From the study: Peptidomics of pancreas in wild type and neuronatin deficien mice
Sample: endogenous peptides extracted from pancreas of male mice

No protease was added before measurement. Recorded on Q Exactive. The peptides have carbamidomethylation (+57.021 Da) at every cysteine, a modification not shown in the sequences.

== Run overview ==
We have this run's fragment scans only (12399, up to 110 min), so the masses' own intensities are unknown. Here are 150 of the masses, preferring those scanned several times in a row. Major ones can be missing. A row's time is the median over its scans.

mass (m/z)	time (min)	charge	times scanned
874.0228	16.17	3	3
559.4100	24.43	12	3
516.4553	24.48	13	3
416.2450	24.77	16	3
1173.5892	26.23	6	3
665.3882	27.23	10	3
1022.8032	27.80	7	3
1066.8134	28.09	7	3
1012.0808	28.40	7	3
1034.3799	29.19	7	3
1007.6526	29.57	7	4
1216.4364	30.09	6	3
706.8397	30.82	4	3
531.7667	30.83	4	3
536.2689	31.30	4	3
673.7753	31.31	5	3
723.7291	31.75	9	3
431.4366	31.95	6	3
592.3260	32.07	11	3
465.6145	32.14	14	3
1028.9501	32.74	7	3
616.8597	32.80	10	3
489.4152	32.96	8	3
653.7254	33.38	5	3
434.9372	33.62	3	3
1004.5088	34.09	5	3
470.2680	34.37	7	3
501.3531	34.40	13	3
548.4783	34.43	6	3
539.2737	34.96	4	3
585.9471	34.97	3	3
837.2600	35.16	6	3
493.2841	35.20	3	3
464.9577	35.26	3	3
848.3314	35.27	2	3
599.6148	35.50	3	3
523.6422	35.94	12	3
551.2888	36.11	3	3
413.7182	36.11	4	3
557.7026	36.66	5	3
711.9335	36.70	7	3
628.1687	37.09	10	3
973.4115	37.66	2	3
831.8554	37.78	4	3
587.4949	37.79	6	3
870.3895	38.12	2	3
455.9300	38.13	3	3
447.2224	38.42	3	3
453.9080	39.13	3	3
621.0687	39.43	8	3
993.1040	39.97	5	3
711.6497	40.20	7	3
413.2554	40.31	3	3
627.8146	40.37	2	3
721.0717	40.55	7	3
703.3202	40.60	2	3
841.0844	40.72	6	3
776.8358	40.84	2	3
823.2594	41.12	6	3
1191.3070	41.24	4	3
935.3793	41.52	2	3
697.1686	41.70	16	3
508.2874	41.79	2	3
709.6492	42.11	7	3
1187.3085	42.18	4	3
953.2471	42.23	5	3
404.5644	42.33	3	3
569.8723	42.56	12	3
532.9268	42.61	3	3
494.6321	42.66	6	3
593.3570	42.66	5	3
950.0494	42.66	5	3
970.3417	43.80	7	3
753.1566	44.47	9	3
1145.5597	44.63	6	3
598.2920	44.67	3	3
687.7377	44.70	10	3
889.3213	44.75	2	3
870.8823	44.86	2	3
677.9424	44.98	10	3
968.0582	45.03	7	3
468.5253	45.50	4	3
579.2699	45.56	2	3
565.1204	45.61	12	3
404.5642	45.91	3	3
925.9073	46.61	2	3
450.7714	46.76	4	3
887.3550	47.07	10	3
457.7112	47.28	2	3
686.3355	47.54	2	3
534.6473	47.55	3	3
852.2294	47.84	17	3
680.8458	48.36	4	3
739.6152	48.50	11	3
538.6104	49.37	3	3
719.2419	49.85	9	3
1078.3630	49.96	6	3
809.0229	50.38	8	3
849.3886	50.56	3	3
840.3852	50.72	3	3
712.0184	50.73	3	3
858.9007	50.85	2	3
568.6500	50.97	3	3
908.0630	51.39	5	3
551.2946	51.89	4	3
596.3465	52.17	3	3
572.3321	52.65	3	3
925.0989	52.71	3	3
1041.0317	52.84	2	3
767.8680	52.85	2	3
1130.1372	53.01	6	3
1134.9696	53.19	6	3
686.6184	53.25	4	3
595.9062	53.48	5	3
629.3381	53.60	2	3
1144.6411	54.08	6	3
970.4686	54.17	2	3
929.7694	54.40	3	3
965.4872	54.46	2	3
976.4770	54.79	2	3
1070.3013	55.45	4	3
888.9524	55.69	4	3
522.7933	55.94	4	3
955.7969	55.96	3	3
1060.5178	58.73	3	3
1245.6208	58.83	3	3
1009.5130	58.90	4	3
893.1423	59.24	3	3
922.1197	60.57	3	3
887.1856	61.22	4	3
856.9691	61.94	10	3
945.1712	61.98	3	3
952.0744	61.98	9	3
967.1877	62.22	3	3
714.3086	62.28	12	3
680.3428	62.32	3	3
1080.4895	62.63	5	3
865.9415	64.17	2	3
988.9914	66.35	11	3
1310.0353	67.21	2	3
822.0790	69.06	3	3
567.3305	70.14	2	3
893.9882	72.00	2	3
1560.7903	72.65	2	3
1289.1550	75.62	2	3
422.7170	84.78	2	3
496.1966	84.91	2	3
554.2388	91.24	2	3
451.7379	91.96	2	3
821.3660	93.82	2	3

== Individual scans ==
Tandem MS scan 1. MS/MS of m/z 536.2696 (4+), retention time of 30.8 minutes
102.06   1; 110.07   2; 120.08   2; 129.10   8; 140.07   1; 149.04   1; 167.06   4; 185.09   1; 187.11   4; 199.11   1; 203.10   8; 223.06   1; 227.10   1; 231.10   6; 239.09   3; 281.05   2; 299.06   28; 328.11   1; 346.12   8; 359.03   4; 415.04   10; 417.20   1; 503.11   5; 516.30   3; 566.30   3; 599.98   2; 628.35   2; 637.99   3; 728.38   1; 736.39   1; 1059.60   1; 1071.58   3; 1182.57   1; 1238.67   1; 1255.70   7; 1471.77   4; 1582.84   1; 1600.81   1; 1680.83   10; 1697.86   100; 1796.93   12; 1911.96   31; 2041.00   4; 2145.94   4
Fragment matches: {"102.06": "Imm-E", "199.11": "int PE-CO", "203.10": "a2", "227.10": "int PE", "231.10": "b2", "328.11": "b3-H2O", "346.12": "b3", "516.30": "y4", "628.35": "y12(2+)", "637.99": "y18(3+)", "736.39": "y14(2+)", "1238.67": "y12-NH3", "1255.70": "y12", "1471.77": "y14", "1600.81": "y15", "1680.83": "y16-NH3", "1697.86": "y16", "1796.93": "y17", "1911.96": "y18", "2041.00": "y19"}
Possible sequences:
* TEDVPETDARVVGGAEARRN (good)
From: Chymotrypsin-like elastase family member 1 (Cela1, Q91X79)

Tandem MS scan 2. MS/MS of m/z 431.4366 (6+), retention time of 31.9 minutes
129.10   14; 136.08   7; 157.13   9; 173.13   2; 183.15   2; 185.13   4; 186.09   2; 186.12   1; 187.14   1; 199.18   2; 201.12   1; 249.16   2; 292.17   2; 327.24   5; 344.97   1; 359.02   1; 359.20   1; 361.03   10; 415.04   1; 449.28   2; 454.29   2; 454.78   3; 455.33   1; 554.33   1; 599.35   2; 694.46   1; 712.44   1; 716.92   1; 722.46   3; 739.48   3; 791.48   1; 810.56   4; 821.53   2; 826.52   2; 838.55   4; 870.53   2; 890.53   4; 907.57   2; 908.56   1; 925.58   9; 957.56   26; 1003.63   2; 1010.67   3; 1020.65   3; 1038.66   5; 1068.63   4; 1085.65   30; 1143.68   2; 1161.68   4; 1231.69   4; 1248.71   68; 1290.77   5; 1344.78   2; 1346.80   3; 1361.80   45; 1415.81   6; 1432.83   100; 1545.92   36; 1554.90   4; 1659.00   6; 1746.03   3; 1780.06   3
Fragment matches: {"136.08": "Imm-Y", "157.13": "int LA-CO", "173.13": "int SL-CO", "185.13": "int LA", "186.09": "int AN", "186.12": "int KG", "201.12": "int SL", "292.17": "int YK", "327.24": "b3", "359.20": "y3", "454.29": "b9-H2O(2+)", "454.78": "b9-NH3(2+)", "455.33": "b4", "716.92": "y12(2+)", "722.46": "b7-NH3", "739.48": "b7", "810.56": "a8", "838.55": "b8", "907.57": "b9-H2O", "908.56": "b9-NH3", "925.58": "b9", "957.56": "y8", "1010.67": "a10", "1020.65": "b10-H2O", "1038.66": "b10", "1068.63": "y9-NH3", "1085.65": "y9", "1231.69": "y10-NH3", "1248.71": "y10", "1344.78": "y11-NH3", "1361.80": "y11", "1415.81": "y12-NH3", "1432.83": "y12", "1545.92": "y13", "1659.00": "y14", "1746.03": "y15"}
Possible sequences:
* KVVKVANVSLLALYKGKKERPRS (firm)
From: Small ribosomal subunit protein uS12 (Rps23, P62267)

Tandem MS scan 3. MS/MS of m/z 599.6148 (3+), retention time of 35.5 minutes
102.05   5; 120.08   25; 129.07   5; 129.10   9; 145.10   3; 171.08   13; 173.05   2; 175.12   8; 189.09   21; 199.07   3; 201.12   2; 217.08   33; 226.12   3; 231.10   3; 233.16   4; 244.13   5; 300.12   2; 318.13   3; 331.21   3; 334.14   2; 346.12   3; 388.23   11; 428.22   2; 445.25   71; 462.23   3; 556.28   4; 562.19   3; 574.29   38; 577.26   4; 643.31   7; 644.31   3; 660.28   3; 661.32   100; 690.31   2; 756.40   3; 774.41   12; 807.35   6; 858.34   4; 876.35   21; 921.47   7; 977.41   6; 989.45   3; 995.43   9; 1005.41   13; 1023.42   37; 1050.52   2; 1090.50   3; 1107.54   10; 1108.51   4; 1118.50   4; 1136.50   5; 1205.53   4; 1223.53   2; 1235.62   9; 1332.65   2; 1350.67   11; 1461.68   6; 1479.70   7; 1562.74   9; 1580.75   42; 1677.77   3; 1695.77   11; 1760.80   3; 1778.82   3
Fragment matches: {"102.05": "Imm-E", "120.08": "Imm-F", "175.12": "y1", "189.09": "a2", "199.07": "b2-H2O", "201.12": "int LS", "217.08": "b2", "231.10": "int TE", "244.13": "int DK", "300.12": "b3-H2O", "318.13": "b3", "331.21": "y3", "334.14": "int GEF", "346.12": "int DTE", "388.23": "y4", "428.22": "y5-NH3", "445.25": "y5", "462.23": "int KGEF", "556.28": "y6-H2O", "562.19": "b5", "574.29": "y6", "643.31": "y7-H2O", "661.32": "y7", "756.40": "y8-H2O", "774.41": "y8", "858.34": "b8-H2O", "876.35": "b8", "921.47": "y9", "995.43": "a9", "1005.41": "b9-H2O", "1023.42": "b9", "1050.52": "y10", "1090.50": "y11-NH3", "1107.54": "y11", "1108.51": "a10", "1118.50": "b10-H2O", "1136.50": "b10", "1205.53": "b11-H2O", "1223.53": "b11", "1235.62": "y12", "1332.65": "y13-H2O", "1461.68": "y14-H2O", "1479.70": "y14", "1562.74": "y15-H2O", "1580.75": "y15", "1677.77": "y16-H2O", "1695.77": "y16"}
Possible sequences:
* TDTEDKGEFLSEGGGVR (firm)
From: Fibrinogen alpha chain (Fga, E9PV24)

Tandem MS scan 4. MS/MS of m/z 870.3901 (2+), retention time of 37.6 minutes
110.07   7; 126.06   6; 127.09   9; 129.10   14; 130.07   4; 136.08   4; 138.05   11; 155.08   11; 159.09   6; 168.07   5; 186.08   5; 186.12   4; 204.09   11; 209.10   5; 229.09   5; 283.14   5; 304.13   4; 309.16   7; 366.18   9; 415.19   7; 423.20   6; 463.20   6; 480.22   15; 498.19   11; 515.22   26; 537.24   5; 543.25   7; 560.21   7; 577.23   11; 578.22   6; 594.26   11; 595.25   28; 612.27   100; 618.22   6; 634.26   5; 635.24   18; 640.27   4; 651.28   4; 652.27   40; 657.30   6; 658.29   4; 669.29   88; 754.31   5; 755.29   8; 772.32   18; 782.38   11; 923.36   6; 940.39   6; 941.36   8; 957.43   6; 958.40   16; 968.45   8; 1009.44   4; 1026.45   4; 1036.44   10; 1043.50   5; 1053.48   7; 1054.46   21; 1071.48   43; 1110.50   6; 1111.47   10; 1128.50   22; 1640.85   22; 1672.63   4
Fragment matches: {"127.09": "int GP-CO", "155.08": "int GP", "159.09": "Imm-W", "186.12": "int GK", "229.09": "int NN", "283.14": "b3-NH3", "304.13": "y3", "309.16": "int PPN", "366.18": "int GPPN", "415.19": "b4", "498.19": "y5-NH3", "515.22": "y5", "537.24": "int PPNNN", "543.25": "b5", "595.25": "y6-NH3", "612.27": "y6", "640.27": "b6-NH3", "652.27": "y7-NH3", "657.30": "b6", "669.29": "y7", "754.31": "b7-H2O", "755.29": "b7-NH3", "772.32": "b7", "782.38": "y8", "940.39": "b8-H2O", "958.40": "b8", "968.45": "y9", "1053.48": "b9-H2O", "1054.46": "b9-NH3", "1071.48": "b9", "1110.50": "b10-H2O", "1128.50": "b10"}
Possible sequences:
* NGKDQNDWIGPPNNNG (firm)
From: Pancreatic alpha-amylase 2a5 (Amy2a5, P00688)

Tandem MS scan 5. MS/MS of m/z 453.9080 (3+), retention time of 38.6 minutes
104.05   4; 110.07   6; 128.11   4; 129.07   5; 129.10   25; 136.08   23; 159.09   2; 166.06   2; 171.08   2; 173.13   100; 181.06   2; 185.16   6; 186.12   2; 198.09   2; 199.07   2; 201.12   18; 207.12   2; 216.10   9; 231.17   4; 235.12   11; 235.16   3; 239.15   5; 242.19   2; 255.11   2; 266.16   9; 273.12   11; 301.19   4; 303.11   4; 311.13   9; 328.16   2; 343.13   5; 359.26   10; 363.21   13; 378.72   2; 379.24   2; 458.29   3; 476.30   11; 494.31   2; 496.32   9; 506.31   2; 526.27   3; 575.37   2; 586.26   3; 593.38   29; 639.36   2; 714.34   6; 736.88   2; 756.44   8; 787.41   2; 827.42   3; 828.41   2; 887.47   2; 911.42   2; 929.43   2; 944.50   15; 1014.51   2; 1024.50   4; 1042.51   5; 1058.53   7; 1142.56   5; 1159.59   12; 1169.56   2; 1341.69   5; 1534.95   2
Fragment matches: {"104.05": "Imm-M", "110.07": "Imm-H", "136.08": "Imm-Y", "173.13": "a2", "198.09": "int TN-H2O", "201.12": "b2", "207.12": "int PH-CO", "216.10": "int TN", "231.17": "y2", "235.12": "int PH", "242.19": "int KL", "255.11": "int TNG-H2O", "266.16": "int HK", "273.12": "int TNG", "303.11": "int NGM", "359.26": "y3", "363.21": "int PHK", "378.72": "y6(2+)", "379.24": "int HKL", "476.30": "int PHKL", "496.32": "y4", "526.27": "int YPHK", "586.26": "b6-H2O", "593.38": "y5", "756.44": "y6", "887.47": "y7", "944.50": "y8", "1058.53": "y9", "1142.56": "y10-NH3", "1159.59": "y10"}
Possible sequences:
* SLTNGMYPHKLV (firm)
From: Large ribosomal subunit protein eL6 (Rpl6, P47911)

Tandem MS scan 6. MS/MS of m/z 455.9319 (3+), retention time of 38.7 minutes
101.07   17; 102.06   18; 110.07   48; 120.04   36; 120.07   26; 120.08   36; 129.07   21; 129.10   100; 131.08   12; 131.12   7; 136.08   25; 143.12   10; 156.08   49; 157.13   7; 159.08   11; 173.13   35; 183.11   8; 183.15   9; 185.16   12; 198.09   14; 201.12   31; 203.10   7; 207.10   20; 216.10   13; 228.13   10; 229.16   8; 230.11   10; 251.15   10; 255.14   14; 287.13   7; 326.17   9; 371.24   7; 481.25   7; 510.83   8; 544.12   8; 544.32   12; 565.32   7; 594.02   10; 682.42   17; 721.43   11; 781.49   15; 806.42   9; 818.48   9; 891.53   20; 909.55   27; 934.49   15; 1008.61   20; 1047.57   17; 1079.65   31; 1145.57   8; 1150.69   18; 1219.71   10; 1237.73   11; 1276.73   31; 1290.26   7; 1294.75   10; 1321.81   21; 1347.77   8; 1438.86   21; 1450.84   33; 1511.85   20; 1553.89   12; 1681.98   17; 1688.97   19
Fragment matches: {"101.07": "a2", "110.07": "Imm-H", "129.07": "b2", "156.08": "y1", "198.09": "b3-H2O", "216.10": "b3", "230.11": "int SAA", "255.14": "y2", "287.13": "b4", "682.42": "y6", "781.49": "y7", "909.55": "y8", "1079.65": "y10", "1150.69": "y11", "1219.71": "y12-H2O", "1237.73": "y12", "1276.73": "y13-H2O", "1294.75": "y13"}
Possible sequences:
* AGSAAVQVSKLVVH (firm)
From: Chymotrypsin-like elastase family member 2A (Cela2a, P05208)

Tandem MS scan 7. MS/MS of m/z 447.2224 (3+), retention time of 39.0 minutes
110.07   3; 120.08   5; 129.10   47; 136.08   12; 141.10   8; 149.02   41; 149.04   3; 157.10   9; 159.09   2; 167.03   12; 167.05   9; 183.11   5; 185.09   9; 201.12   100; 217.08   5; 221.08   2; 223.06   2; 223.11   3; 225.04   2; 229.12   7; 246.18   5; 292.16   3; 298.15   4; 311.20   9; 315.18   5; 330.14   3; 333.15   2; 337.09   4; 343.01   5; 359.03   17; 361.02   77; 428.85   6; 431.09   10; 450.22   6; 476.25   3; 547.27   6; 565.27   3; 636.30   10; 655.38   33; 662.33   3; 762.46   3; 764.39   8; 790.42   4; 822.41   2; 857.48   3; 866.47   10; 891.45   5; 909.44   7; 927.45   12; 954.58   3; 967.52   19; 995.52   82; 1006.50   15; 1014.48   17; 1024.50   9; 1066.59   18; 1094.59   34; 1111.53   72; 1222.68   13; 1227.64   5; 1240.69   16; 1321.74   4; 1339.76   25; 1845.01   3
Fragment matches: {"136.08": "Imm-Y", "159.09": "Imm-W", "201.12": "a2", "221.08": "y2", "229.12": "b2", "450.22": "y4", "476.25": "int PSYK", "547.27": "y9-H2O(2+)", "565.27": "int SYKW", "636.30": "y5", "662.33": "int PSYKW", "764.39": "y6", "790.42": "int PSYKWK", "909.44": "y7-H2O", "927.45": "y7", "1014.48": "y8", "1111.53": "y9"}
Possible sequences:
* DIPSYKWKTDS (firm)
From: CUB and zona pellucida-like domain-containing protein 1 (Cuzd1, P70412)

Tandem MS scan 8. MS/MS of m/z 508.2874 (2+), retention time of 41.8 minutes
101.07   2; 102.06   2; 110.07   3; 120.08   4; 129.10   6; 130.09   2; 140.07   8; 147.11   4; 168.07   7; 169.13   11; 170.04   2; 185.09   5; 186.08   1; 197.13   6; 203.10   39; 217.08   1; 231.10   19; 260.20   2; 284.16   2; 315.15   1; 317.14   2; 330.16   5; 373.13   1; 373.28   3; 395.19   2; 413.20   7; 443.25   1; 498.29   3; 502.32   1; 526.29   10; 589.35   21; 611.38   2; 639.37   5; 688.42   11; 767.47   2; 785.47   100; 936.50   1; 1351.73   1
Fragment matches: {"102.06": "Imm-E", "129.10": "y1-H2O", "130.09": "y1-NH3", "147.11": "y1", "169.13": "int PV-CO", "197.13": "int PV", "203.10": "a2", "217.08": "int SE", "231.10": "b2", "260.20": "y2", "284.16": "int PVS", "330.16": "int SEL", "373.28": "y3", "413.20": "int EPVS", "443.25": "int SELL", "502.32": "y4", "526.29": "int PVSEL", "589.35": "y5", "639.37": "int PVSELL", "688.42": "y6", "767.47": "y7-H2O", "785.47": "y7"}
Possible sequences:
* TEPVSELLK (firm)
From: Cathepsin D (Ctsd, P18242)

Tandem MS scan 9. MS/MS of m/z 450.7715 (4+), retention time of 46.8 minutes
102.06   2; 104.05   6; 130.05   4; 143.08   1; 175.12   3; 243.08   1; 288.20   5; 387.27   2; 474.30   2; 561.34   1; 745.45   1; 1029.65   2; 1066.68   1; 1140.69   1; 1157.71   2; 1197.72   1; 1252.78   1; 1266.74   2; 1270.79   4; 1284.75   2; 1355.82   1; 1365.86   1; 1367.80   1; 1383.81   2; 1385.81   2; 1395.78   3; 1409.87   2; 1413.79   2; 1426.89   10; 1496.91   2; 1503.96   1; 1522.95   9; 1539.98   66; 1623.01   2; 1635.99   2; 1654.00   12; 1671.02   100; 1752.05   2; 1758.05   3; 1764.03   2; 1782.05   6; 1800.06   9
Fragment matches: {"102.06": "a1", "104.05": "Imm-M", "130.05": "b1", "175.12": "y1", "243.08": "b2-H2O", "288.20": "y2", "387.27": "y3", "474.30": "y4", "561.34": "y5", "745.45": "y7", "1029.65": "y9", "1140.69": "y10-NH3", "1157.71": "y10", "1252.78": "y11-H2O", "1270.79": "y11", "1395.78": "b12-H2O", "1409.87": "y12-NH3", "1413.79": "b12", "1426.89": "y12", "1522.95": "y13-NH3", "1539.98": "y13", "1654.00": "y14-NH3", "1671.02": "y14", "1800.06": "parent"}
Possible sequences:
* [+42.0106]-SMLRLQKRLASSVLR (firm)
From: Large ribosomal subunit protein eL19 (Rpl19, P84099)

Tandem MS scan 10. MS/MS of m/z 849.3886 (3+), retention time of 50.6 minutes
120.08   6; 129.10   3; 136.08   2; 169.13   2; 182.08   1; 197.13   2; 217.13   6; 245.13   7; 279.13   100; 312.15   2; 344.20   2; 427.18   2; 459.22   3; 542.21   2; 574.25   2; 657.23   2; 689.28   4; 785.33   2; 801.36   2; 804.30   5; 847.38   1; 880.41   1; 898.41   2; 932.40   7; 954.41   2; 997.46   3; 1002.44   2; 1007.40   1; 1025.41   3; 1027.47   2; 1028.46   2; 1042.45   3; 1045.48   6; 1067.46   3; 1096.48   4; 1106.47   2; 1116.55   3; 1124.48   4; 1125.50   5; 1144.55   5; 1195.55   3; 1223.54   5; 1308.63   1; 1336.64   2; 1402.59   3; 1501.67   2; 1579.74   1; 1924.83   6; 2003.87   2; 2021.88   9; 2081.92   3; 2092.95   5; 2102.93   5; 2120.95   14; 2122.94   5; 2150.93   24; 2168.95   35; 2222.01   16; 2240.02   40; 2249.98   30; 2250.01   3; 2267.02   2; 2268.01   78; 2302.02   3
Fragment matches: {"120.08": "Imm-F", "136.08": "Imm-Y", "169.13": "int PV-CO", "182.08": "y1", "197.13": "int PV", "217.13": "a2", "245.13": "b2", "279.13": "y2", "312.15": "int PVD", "344.20": "b3", "427.18": "int PVDD", "459.22": "b4", "542.21": "int PVDDD", "574.25": "b5", "657.23": "int PVDDDD", "689.28": "b6", "804.30": "b7", "932.40": "b8", "1027.47": "b9-H2O", "1028.46": "b9-NH3", "1045.48": "b9", "1116.55": "a10", "1125.50": "y9", "1144.55": "b10", "1402.59": "y12", "1501.67": "y13", "2081.92": "b18", "2150.93": "b19-H2O", "2168.95": "b19", "2240.02": "a20", "2250.01": "b20-H2O", "2268.01": "b20", "2302.02": "y20"}
Possible sequences:
* FPVDDDDKIVGGYTCRENSVPY (firm)
From: Trypsin-4 (Try4, Q9R0T7)

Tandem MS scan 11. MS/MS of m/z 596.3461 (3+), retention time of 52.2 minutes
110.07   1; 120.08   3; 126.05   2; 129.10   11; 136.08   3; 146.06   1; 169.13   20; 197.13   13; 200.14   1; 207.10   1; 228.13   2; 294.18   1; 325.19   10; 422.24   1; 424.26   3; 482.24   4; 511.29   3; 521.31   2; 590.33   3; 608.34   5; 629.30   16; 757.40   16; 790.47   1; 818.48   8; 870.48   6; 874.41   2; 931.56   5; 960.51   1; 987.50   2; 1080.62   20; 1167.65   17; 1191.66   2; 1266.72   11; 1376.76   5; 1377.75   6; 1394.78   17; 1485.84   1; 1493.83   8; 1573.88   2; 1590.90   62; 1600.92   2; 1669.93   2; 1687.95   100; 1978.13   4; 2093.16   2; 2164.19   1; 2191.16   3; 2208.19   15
Fragment matches: {"120.08": "Imm-F", "136.08": "Imm-Y", "169.13": "a2", "197.13": "b2", "200.14": "int VQ-CO", "228.13": "int VQ", "294.18": "b3", "325.19": "int PVQ", "422.24": "int PPVQ", "424.26": "int PVQV", "482.24": "y4", "511.29": "int PVQVS", "521.31": "b5", "608.34": "int PPVQVS", "629.30": "y5", "757.40": "y6", "870.48": "y7", "1080.62": "y9", "1167.65": "y10", "1266.72": "y11", "1376.76": "y12-H2O", "1377.75": "y12-NH3", "1394.78": "y12", "1493.83": "y13", "1573.88": "y14-NH3", "1590.90": "y14", "1669.93": "y15-H2O", "1687.95": "y15"}
Possible sequences:
* VPPVQVSPLIKFGRYS (firm)
From: ATP synthase F(0) complex subunit e, mitochondrial (Atp5me, Q06185)

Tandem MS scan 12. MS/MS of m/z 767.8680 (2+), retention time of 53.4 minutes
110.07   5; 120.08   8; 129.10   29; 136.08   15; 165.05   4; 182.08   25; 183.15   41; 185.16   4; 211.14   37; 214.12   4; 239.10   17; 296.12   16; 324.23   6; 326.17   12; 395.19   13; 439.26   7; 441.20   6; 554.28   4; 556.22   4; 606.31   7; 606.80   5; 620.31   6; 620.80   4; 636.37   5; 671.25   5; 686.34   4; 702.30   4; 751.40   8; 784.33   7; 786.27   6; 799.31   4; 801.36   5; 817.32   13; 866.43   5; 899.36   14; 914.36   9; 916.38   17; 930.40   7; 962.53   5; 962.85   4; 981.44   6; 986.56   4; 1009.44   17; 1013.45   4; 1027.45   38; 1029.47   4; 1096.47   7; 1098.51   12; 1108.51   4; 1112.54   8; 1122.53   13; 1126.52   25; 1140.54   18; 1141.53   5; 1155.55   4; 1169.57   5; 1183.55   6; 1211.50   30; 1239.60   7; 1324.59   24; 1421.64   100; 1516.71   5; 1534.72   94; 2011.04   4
Fragment matches: {"136.08": "Imm-Y", "182.08": "y1", "183.15": "a2", "211.14": "b2", "214.12": "int VGG", "239.10": "y2", "296.12": "y3", "324.23": "b3", "326.17": "int PLD", "395.19": "y4", "439.26": "b4", "441.20": "int PLDD", "554.28": "b5", "556.22": "int PLDDD", "620.31": "b11(2+)", "636.37": "y6", "671.25": "int PLDDDD", "751.40": "y7", "784.33": "b7", "866.43": "y8", "899.36": "b8", "981.44": "y9", "1009.44": "b9-H2O", "1027.45": "b9", "1096.47": "y10", "1112.54": "a10", "1122.53": "b10-H2O", "1140.54": "b10", "1211.50": "y11", "1239.60": "b11", "1324.59": "y12", "1421.64": "y13", "1534.72": "parent"}
Possible sequences:
* LPLDDDDDKIVGGY (firm)
From: trypsin (Prss3b, Q9CPN9)

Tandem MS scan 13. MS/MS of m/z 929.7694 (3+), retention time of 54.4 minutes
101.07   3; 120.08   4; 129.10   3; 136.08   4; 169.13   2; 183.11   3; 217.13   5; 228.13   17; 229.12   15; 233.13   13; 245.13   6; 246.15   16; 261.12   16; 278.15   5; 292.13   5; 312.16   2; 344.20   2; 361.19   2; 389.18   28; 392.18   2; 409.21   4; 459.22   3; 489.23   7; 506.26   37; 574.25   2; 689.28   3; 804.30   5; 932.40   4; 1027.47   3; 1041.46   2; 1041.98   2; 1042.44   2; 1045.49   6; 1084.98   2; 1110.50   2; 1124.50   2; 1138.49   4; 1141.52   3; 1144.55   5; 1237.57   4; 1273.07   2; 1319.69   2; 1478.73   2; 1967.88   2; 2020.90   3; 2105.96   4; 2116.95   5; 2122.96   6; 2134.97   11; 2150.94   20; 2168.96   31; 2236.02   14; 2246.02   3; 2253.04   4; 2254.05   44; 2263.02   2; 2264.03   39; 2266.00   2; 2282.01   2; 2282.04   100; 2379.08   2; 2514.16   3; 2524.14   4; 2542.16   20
Fragment matches: {"120.08": "Imm-F", "136.08": "Imm-Y", "217.13": "a2", "228.13": "y2-H2O", "229.12": "y2-NH3", "233.13": "int PY-CO", "245.13": "b2", "246.15": "y2", "261.12": "int PY", "292.13": "int YQ", "312.16": "int PVD", "344.20": "b3", "389.18": "int PYQ", "392.18": "y3-NH3", "409.21": "y3", "459.22": "b4", "489.23": "y4-NH3", "506.26": "y4", "574.25": "b5", "689.28": "b6", "804.30": "b7", "932.40": "b8", "1027.47": "b9-H2O", "1041.46": "b18(2+)", "1045.49": "b9", "1084.98": "b19(2+)", "1141.52": "b20(2+)", "1144.55": "b10", "1967.88": "b17", "2150.94": "b19-H2O", "2168.96": "b19", "2254.05": "a20", "2264.03": "b20-H2O", "2282.04": "b20", "2379.08": "b21", "2514.16": "a22", "2524.14": "b22-H2O", "2542.16": "b22"}
Possible sequences:
* FPVDDDDKIVGGYTCRENSIPYQV (firm)
From: Trypsin-5 (Try5, Q9QUK9)

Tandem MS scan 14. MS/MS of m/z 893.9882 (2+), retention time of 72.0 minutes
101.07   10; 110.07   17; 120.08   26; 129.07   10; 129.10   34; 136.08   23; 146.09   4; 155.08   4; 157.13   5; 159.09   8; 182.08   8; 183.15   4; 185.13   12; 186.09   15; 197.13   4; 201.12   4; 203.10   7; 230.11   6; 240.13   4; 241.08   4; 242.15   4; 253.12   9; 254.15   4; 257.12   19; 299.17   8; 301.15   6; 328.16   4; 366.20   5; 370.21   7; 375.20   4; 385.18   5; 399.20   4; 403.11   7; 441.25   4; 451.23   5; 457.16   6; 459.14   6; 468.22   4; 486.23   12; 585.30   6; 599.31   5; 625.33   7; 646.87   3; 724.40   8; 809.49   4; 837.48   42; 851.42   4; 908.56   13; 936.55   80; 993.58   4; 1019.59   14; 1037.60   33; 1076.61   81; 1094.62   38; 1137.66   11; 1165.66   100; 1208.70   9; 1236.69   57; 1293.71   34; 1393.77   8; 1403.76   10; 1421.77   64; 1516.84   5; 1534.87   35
Fragment matches: {"101.07": "Imm-Q", "129.07": "int GA", "136.08": "Imm-Y", "157.13": "int IA-CO", "182.08": "y1", "185.13": "int IA", "186.09": "int GQ", "201.12": "int VT", "230.11": "int TGA", "241.08": "b2-H2O", "242.15": "int QI", "253.12": "y2", "257.12": "int AGQ", "299.17": "int GQI", "301.15": "int TGAA", "328.16": "int AAGQ", "366.20": "y3", "370.21": "int AGQI", "625.33": "b5", "724.40": "b6", "809.49": "a7", "837.48": "b7", "851.42": "y9", "908.56": "a8", "936.55": "b8", "1019.59": "b9-H2O", "1037.60": "b9", "1076.61": "b10-H2O", "1094.62": "b10", "1137.66": "a11", "1165.66": "b11", "1208.70": "a12", "1236.69": "b12", "1293.71": "b13", "1393.77": "a14", "1403.76": "b14-H2O", "1421.77": "b14", "1516.84": "b15-H2O", "1534.87": "b15"}
Possible sequences:
* [+42.0106]-SEPIRVLVTGAAGQIAY (firm)
From: Malate dehydrogenase, cytoplasmic (Mdh1, P14152)

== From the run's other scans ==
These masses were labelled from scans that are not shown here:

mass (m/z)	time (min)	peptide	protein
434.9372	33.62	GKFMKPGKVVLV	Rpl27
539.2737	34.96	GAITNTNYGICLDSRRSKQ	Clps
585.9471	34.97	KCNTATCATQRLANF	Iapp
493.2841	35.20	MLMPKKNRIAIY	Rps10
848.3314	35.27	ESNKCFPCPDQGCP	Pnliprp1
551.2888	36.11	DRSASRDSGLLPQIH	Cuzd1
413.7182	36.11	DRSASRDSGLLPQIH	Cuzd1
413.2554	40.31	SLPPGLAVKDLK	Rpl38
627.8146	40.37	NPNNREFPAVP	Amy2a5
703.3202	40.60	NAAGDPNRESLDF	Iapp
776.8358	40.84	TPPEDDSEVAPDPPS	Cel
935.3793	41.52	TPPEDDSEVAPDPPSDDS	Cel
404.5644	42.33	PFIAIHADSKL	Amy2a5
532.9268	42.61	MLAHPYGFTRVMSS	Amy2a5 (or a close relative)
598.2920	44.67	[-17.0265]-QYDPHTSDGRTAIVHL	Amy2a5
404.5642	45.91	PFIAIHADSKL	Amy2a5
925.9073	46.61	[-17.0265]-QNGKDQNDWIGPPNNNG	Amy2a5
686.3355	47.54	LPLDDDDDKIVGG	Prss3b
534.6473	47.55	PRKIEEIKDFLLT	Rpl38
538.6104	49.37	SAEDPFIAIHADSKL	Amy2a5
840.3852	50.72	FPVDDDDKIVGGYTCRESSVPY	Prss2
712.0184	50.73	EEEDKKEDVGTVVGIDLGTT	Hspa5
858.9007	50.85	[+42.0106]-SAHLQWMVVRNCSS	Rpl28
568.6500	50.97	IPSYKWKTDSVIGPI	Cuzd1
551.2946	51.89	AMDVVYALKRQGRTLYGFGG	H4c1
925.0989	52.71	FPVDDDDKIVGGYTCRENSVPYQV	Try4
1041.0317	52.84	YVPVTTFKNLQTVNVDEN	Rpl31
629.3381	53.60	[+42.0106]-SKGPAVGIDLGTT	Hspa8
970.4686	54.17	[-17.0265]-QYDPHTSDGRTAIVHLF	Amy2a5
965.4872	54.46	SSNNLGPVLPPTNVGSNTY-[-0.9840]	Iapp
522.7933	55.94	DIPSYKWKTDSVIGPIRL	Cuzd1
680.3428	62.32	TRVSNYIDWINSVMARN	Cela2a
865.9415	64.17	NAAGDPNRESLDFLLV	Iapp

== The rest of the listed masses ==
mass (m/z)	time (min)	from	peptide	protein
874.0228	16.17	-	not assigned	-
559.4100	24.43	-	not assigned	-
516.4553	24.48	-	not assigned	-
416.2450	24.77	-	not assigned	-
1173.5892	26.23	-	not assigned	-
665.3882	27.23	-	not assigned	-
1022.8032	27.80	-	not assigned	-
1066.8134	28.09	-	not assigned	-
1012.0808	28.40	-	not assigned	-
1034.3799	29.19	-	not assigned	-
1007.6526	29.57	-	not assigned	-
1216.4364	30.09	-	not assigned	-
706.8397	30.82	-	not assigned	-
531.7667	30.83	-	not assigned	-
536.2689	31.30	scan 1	TEDVPETDARVVGGAEARRN	Cela1
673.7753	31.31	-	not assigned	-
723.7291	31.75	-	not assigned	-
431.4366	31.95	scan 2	KVVKVANVSLLALYKGKKERPRS	Rps23
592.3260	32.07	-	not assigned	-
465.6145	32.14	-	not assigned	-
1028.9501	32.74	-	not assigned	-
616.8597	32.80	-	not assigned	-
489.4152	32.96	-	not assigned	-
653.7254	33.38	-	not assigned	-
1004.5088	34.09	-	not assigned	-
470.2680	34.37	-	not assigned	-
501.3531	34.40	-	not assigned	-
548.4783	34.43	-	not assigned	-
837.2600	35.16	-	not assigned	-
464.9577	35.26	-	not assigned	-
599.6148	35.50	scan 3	TDTEDKGEFLSEGGGVR	Fga
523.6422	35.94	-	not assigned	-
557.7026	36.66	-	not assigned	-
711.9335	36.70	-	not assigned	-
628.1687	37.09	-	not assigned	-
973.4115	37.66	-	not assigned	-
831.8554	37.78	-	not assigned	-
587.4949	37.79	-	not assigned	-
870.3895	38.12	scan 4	NGKDQNDWIGPPNNNG	Amy2a5
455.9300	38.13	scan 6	AGSAAVQVSKLVVH	Cela2a
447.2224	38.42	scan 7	DIPSYKWKTDS	Cuzd1
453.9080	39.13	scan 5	SLTNGMYPHKLV	Rpl6
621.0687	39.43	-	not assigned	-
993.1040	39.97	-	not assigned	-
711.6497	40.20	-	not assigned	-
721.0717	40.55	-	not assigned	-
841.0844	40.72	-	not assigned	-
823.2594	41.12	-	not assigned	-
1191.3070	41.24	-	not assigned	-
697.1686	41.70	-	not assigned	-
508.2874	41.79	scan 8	TEPVSELLK	Ctsd
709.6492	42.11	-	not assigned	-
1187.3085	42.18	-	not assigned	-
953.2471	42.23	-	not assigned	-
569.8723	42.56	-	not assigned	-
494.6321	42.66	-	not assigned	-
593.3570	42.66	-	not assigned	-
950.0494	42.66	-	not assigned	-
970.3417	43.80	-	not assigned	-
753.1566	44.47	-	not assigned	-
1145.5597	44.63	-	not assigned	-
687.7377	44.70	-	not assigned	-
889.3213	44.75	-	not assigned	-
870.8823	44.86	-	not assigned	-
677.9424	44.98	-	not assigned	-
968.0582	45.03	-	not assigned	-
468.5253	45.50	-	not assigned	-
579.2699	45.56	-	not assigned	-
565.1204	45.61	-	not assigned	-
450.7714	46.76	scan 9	[+42.0106]-SMLRLQKRLASSVLR	Rpl19
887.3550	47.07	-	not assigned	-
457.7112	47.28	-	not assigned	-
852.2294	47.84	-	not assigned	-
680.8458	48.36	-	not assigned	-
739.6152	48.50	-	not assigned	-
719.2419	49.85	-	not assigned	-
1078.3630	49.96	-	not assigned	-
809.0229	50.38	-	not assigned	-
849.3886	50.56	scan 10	FPVDDDDKIVGGYTCRENSVPY	Try4
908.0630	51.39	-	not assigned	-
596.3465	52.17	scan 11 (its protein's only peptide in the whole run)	VPPVQVSPLIKFGRYS	Atp5me (rests on one peptide)
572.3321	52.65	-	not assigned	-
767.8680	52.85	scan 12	LPLDDDDDKIVGGY	Prss3b
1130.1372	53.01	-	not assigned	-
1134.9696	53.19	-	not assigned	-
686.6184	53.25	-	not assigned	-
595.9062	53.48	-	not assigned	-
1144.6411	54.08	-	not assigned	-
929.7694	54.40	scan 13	FPVDDDDKIVGGYTCRENSIPYQV	Try5
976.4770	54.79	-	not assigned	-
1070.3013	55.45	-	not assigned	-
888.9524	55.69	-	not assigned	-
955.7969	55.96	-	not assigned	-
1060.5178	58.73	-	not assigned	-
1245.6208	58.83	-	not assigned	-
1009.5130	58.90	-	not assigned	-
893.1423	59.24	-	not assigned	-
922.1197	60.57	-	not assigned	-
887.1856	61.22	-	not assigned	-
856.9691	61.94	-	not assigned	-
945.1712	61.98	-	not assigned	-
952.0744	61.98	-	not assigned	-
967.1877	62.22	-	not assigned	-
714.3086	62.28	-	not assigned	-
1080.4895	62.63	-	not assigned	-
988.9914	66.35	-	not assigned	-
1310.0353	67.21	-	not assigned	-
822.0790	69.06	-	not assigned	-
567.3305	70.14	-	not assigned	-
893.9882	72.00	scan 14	[+42.0106]-SEPIRVLVTGAAGQIAY	Mdh1
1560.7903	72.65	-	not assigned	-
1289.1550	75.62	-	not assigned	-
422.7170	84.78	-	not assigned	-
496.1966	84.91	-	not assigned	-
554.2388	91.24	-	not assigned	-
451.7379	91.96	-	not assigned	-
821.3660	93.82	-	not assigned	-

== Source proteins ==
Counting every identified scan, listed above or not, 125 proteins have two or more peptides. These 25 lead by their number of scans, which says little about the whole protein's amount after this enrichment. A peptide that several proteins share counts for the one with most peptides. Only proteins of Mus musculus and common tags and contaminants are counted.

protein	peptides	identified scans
Pancreatic alpha-amylase 2a5 (Amy2a5, P00688)	93	180
Insulin-2 (Ins2, P01326)	48	115
Scavenger receptor cysteine-rich domain-containing protein DMBT1 (Dmbt1, Q60997)	41	91
Insulin-1 (Ins1, P01325)	33	59
Pancreatic triacylglycerol lipase (Pnlip, Q6P8U6)	38	55
CUB and zona pellucida-like domain-containing protein 1 (Cuzd1, P70412)	15	44
Cathepsin D (Ctsd, P18242)	28	40
Anionic trypsin-2 (Prss2, P07146)	22	40
Protein disulfide-isomerase (P4hb, P09103)	14	34
Islet amyloid polypeptide (Iapp, P12968)	15	33
Endoplasmic reticulum chaperone BiP (Hspa5, P20029)	10	30
Colipase (Clps, Q9CQC2)	17	28
trypsin (Prss3b, Q9CPN9)	14	25
Bile salt-activated lipase (Cel, Q64285)	17	24
Gamma-glutamyl hydrolase (Ggh, Q9Z0L8)	15	22
Chymotrypsinogen B (Ctrb1, Q9CR35)	14	21
Chymotrypsin-like elastase family member 2A (Cela2a, P05208)	10	18
Keratin, type II cytoskeletal 8 (Krt8, P11679)	9	18
Chymotrypsin-like elastase family member 1 (Cela1, Q91X79)	10	17
Keratin, type I cytoskeletal 18 (Krt18, P05784)	8	16
Hemoglobin subunit alpha (Hba, P01942)	11	15
Carboxypeptidase A1 (Cpa1, Q7TPZ8)	9	15
Vimentin (Vim, P20152)	6	15
Large ribosomal subunit protein eL38 (Rpl38, Q9JJI8)	5	15
Inactive pancreatic lipase-related protein 1 (Pnliprp1, Q5BKQ4)	9	14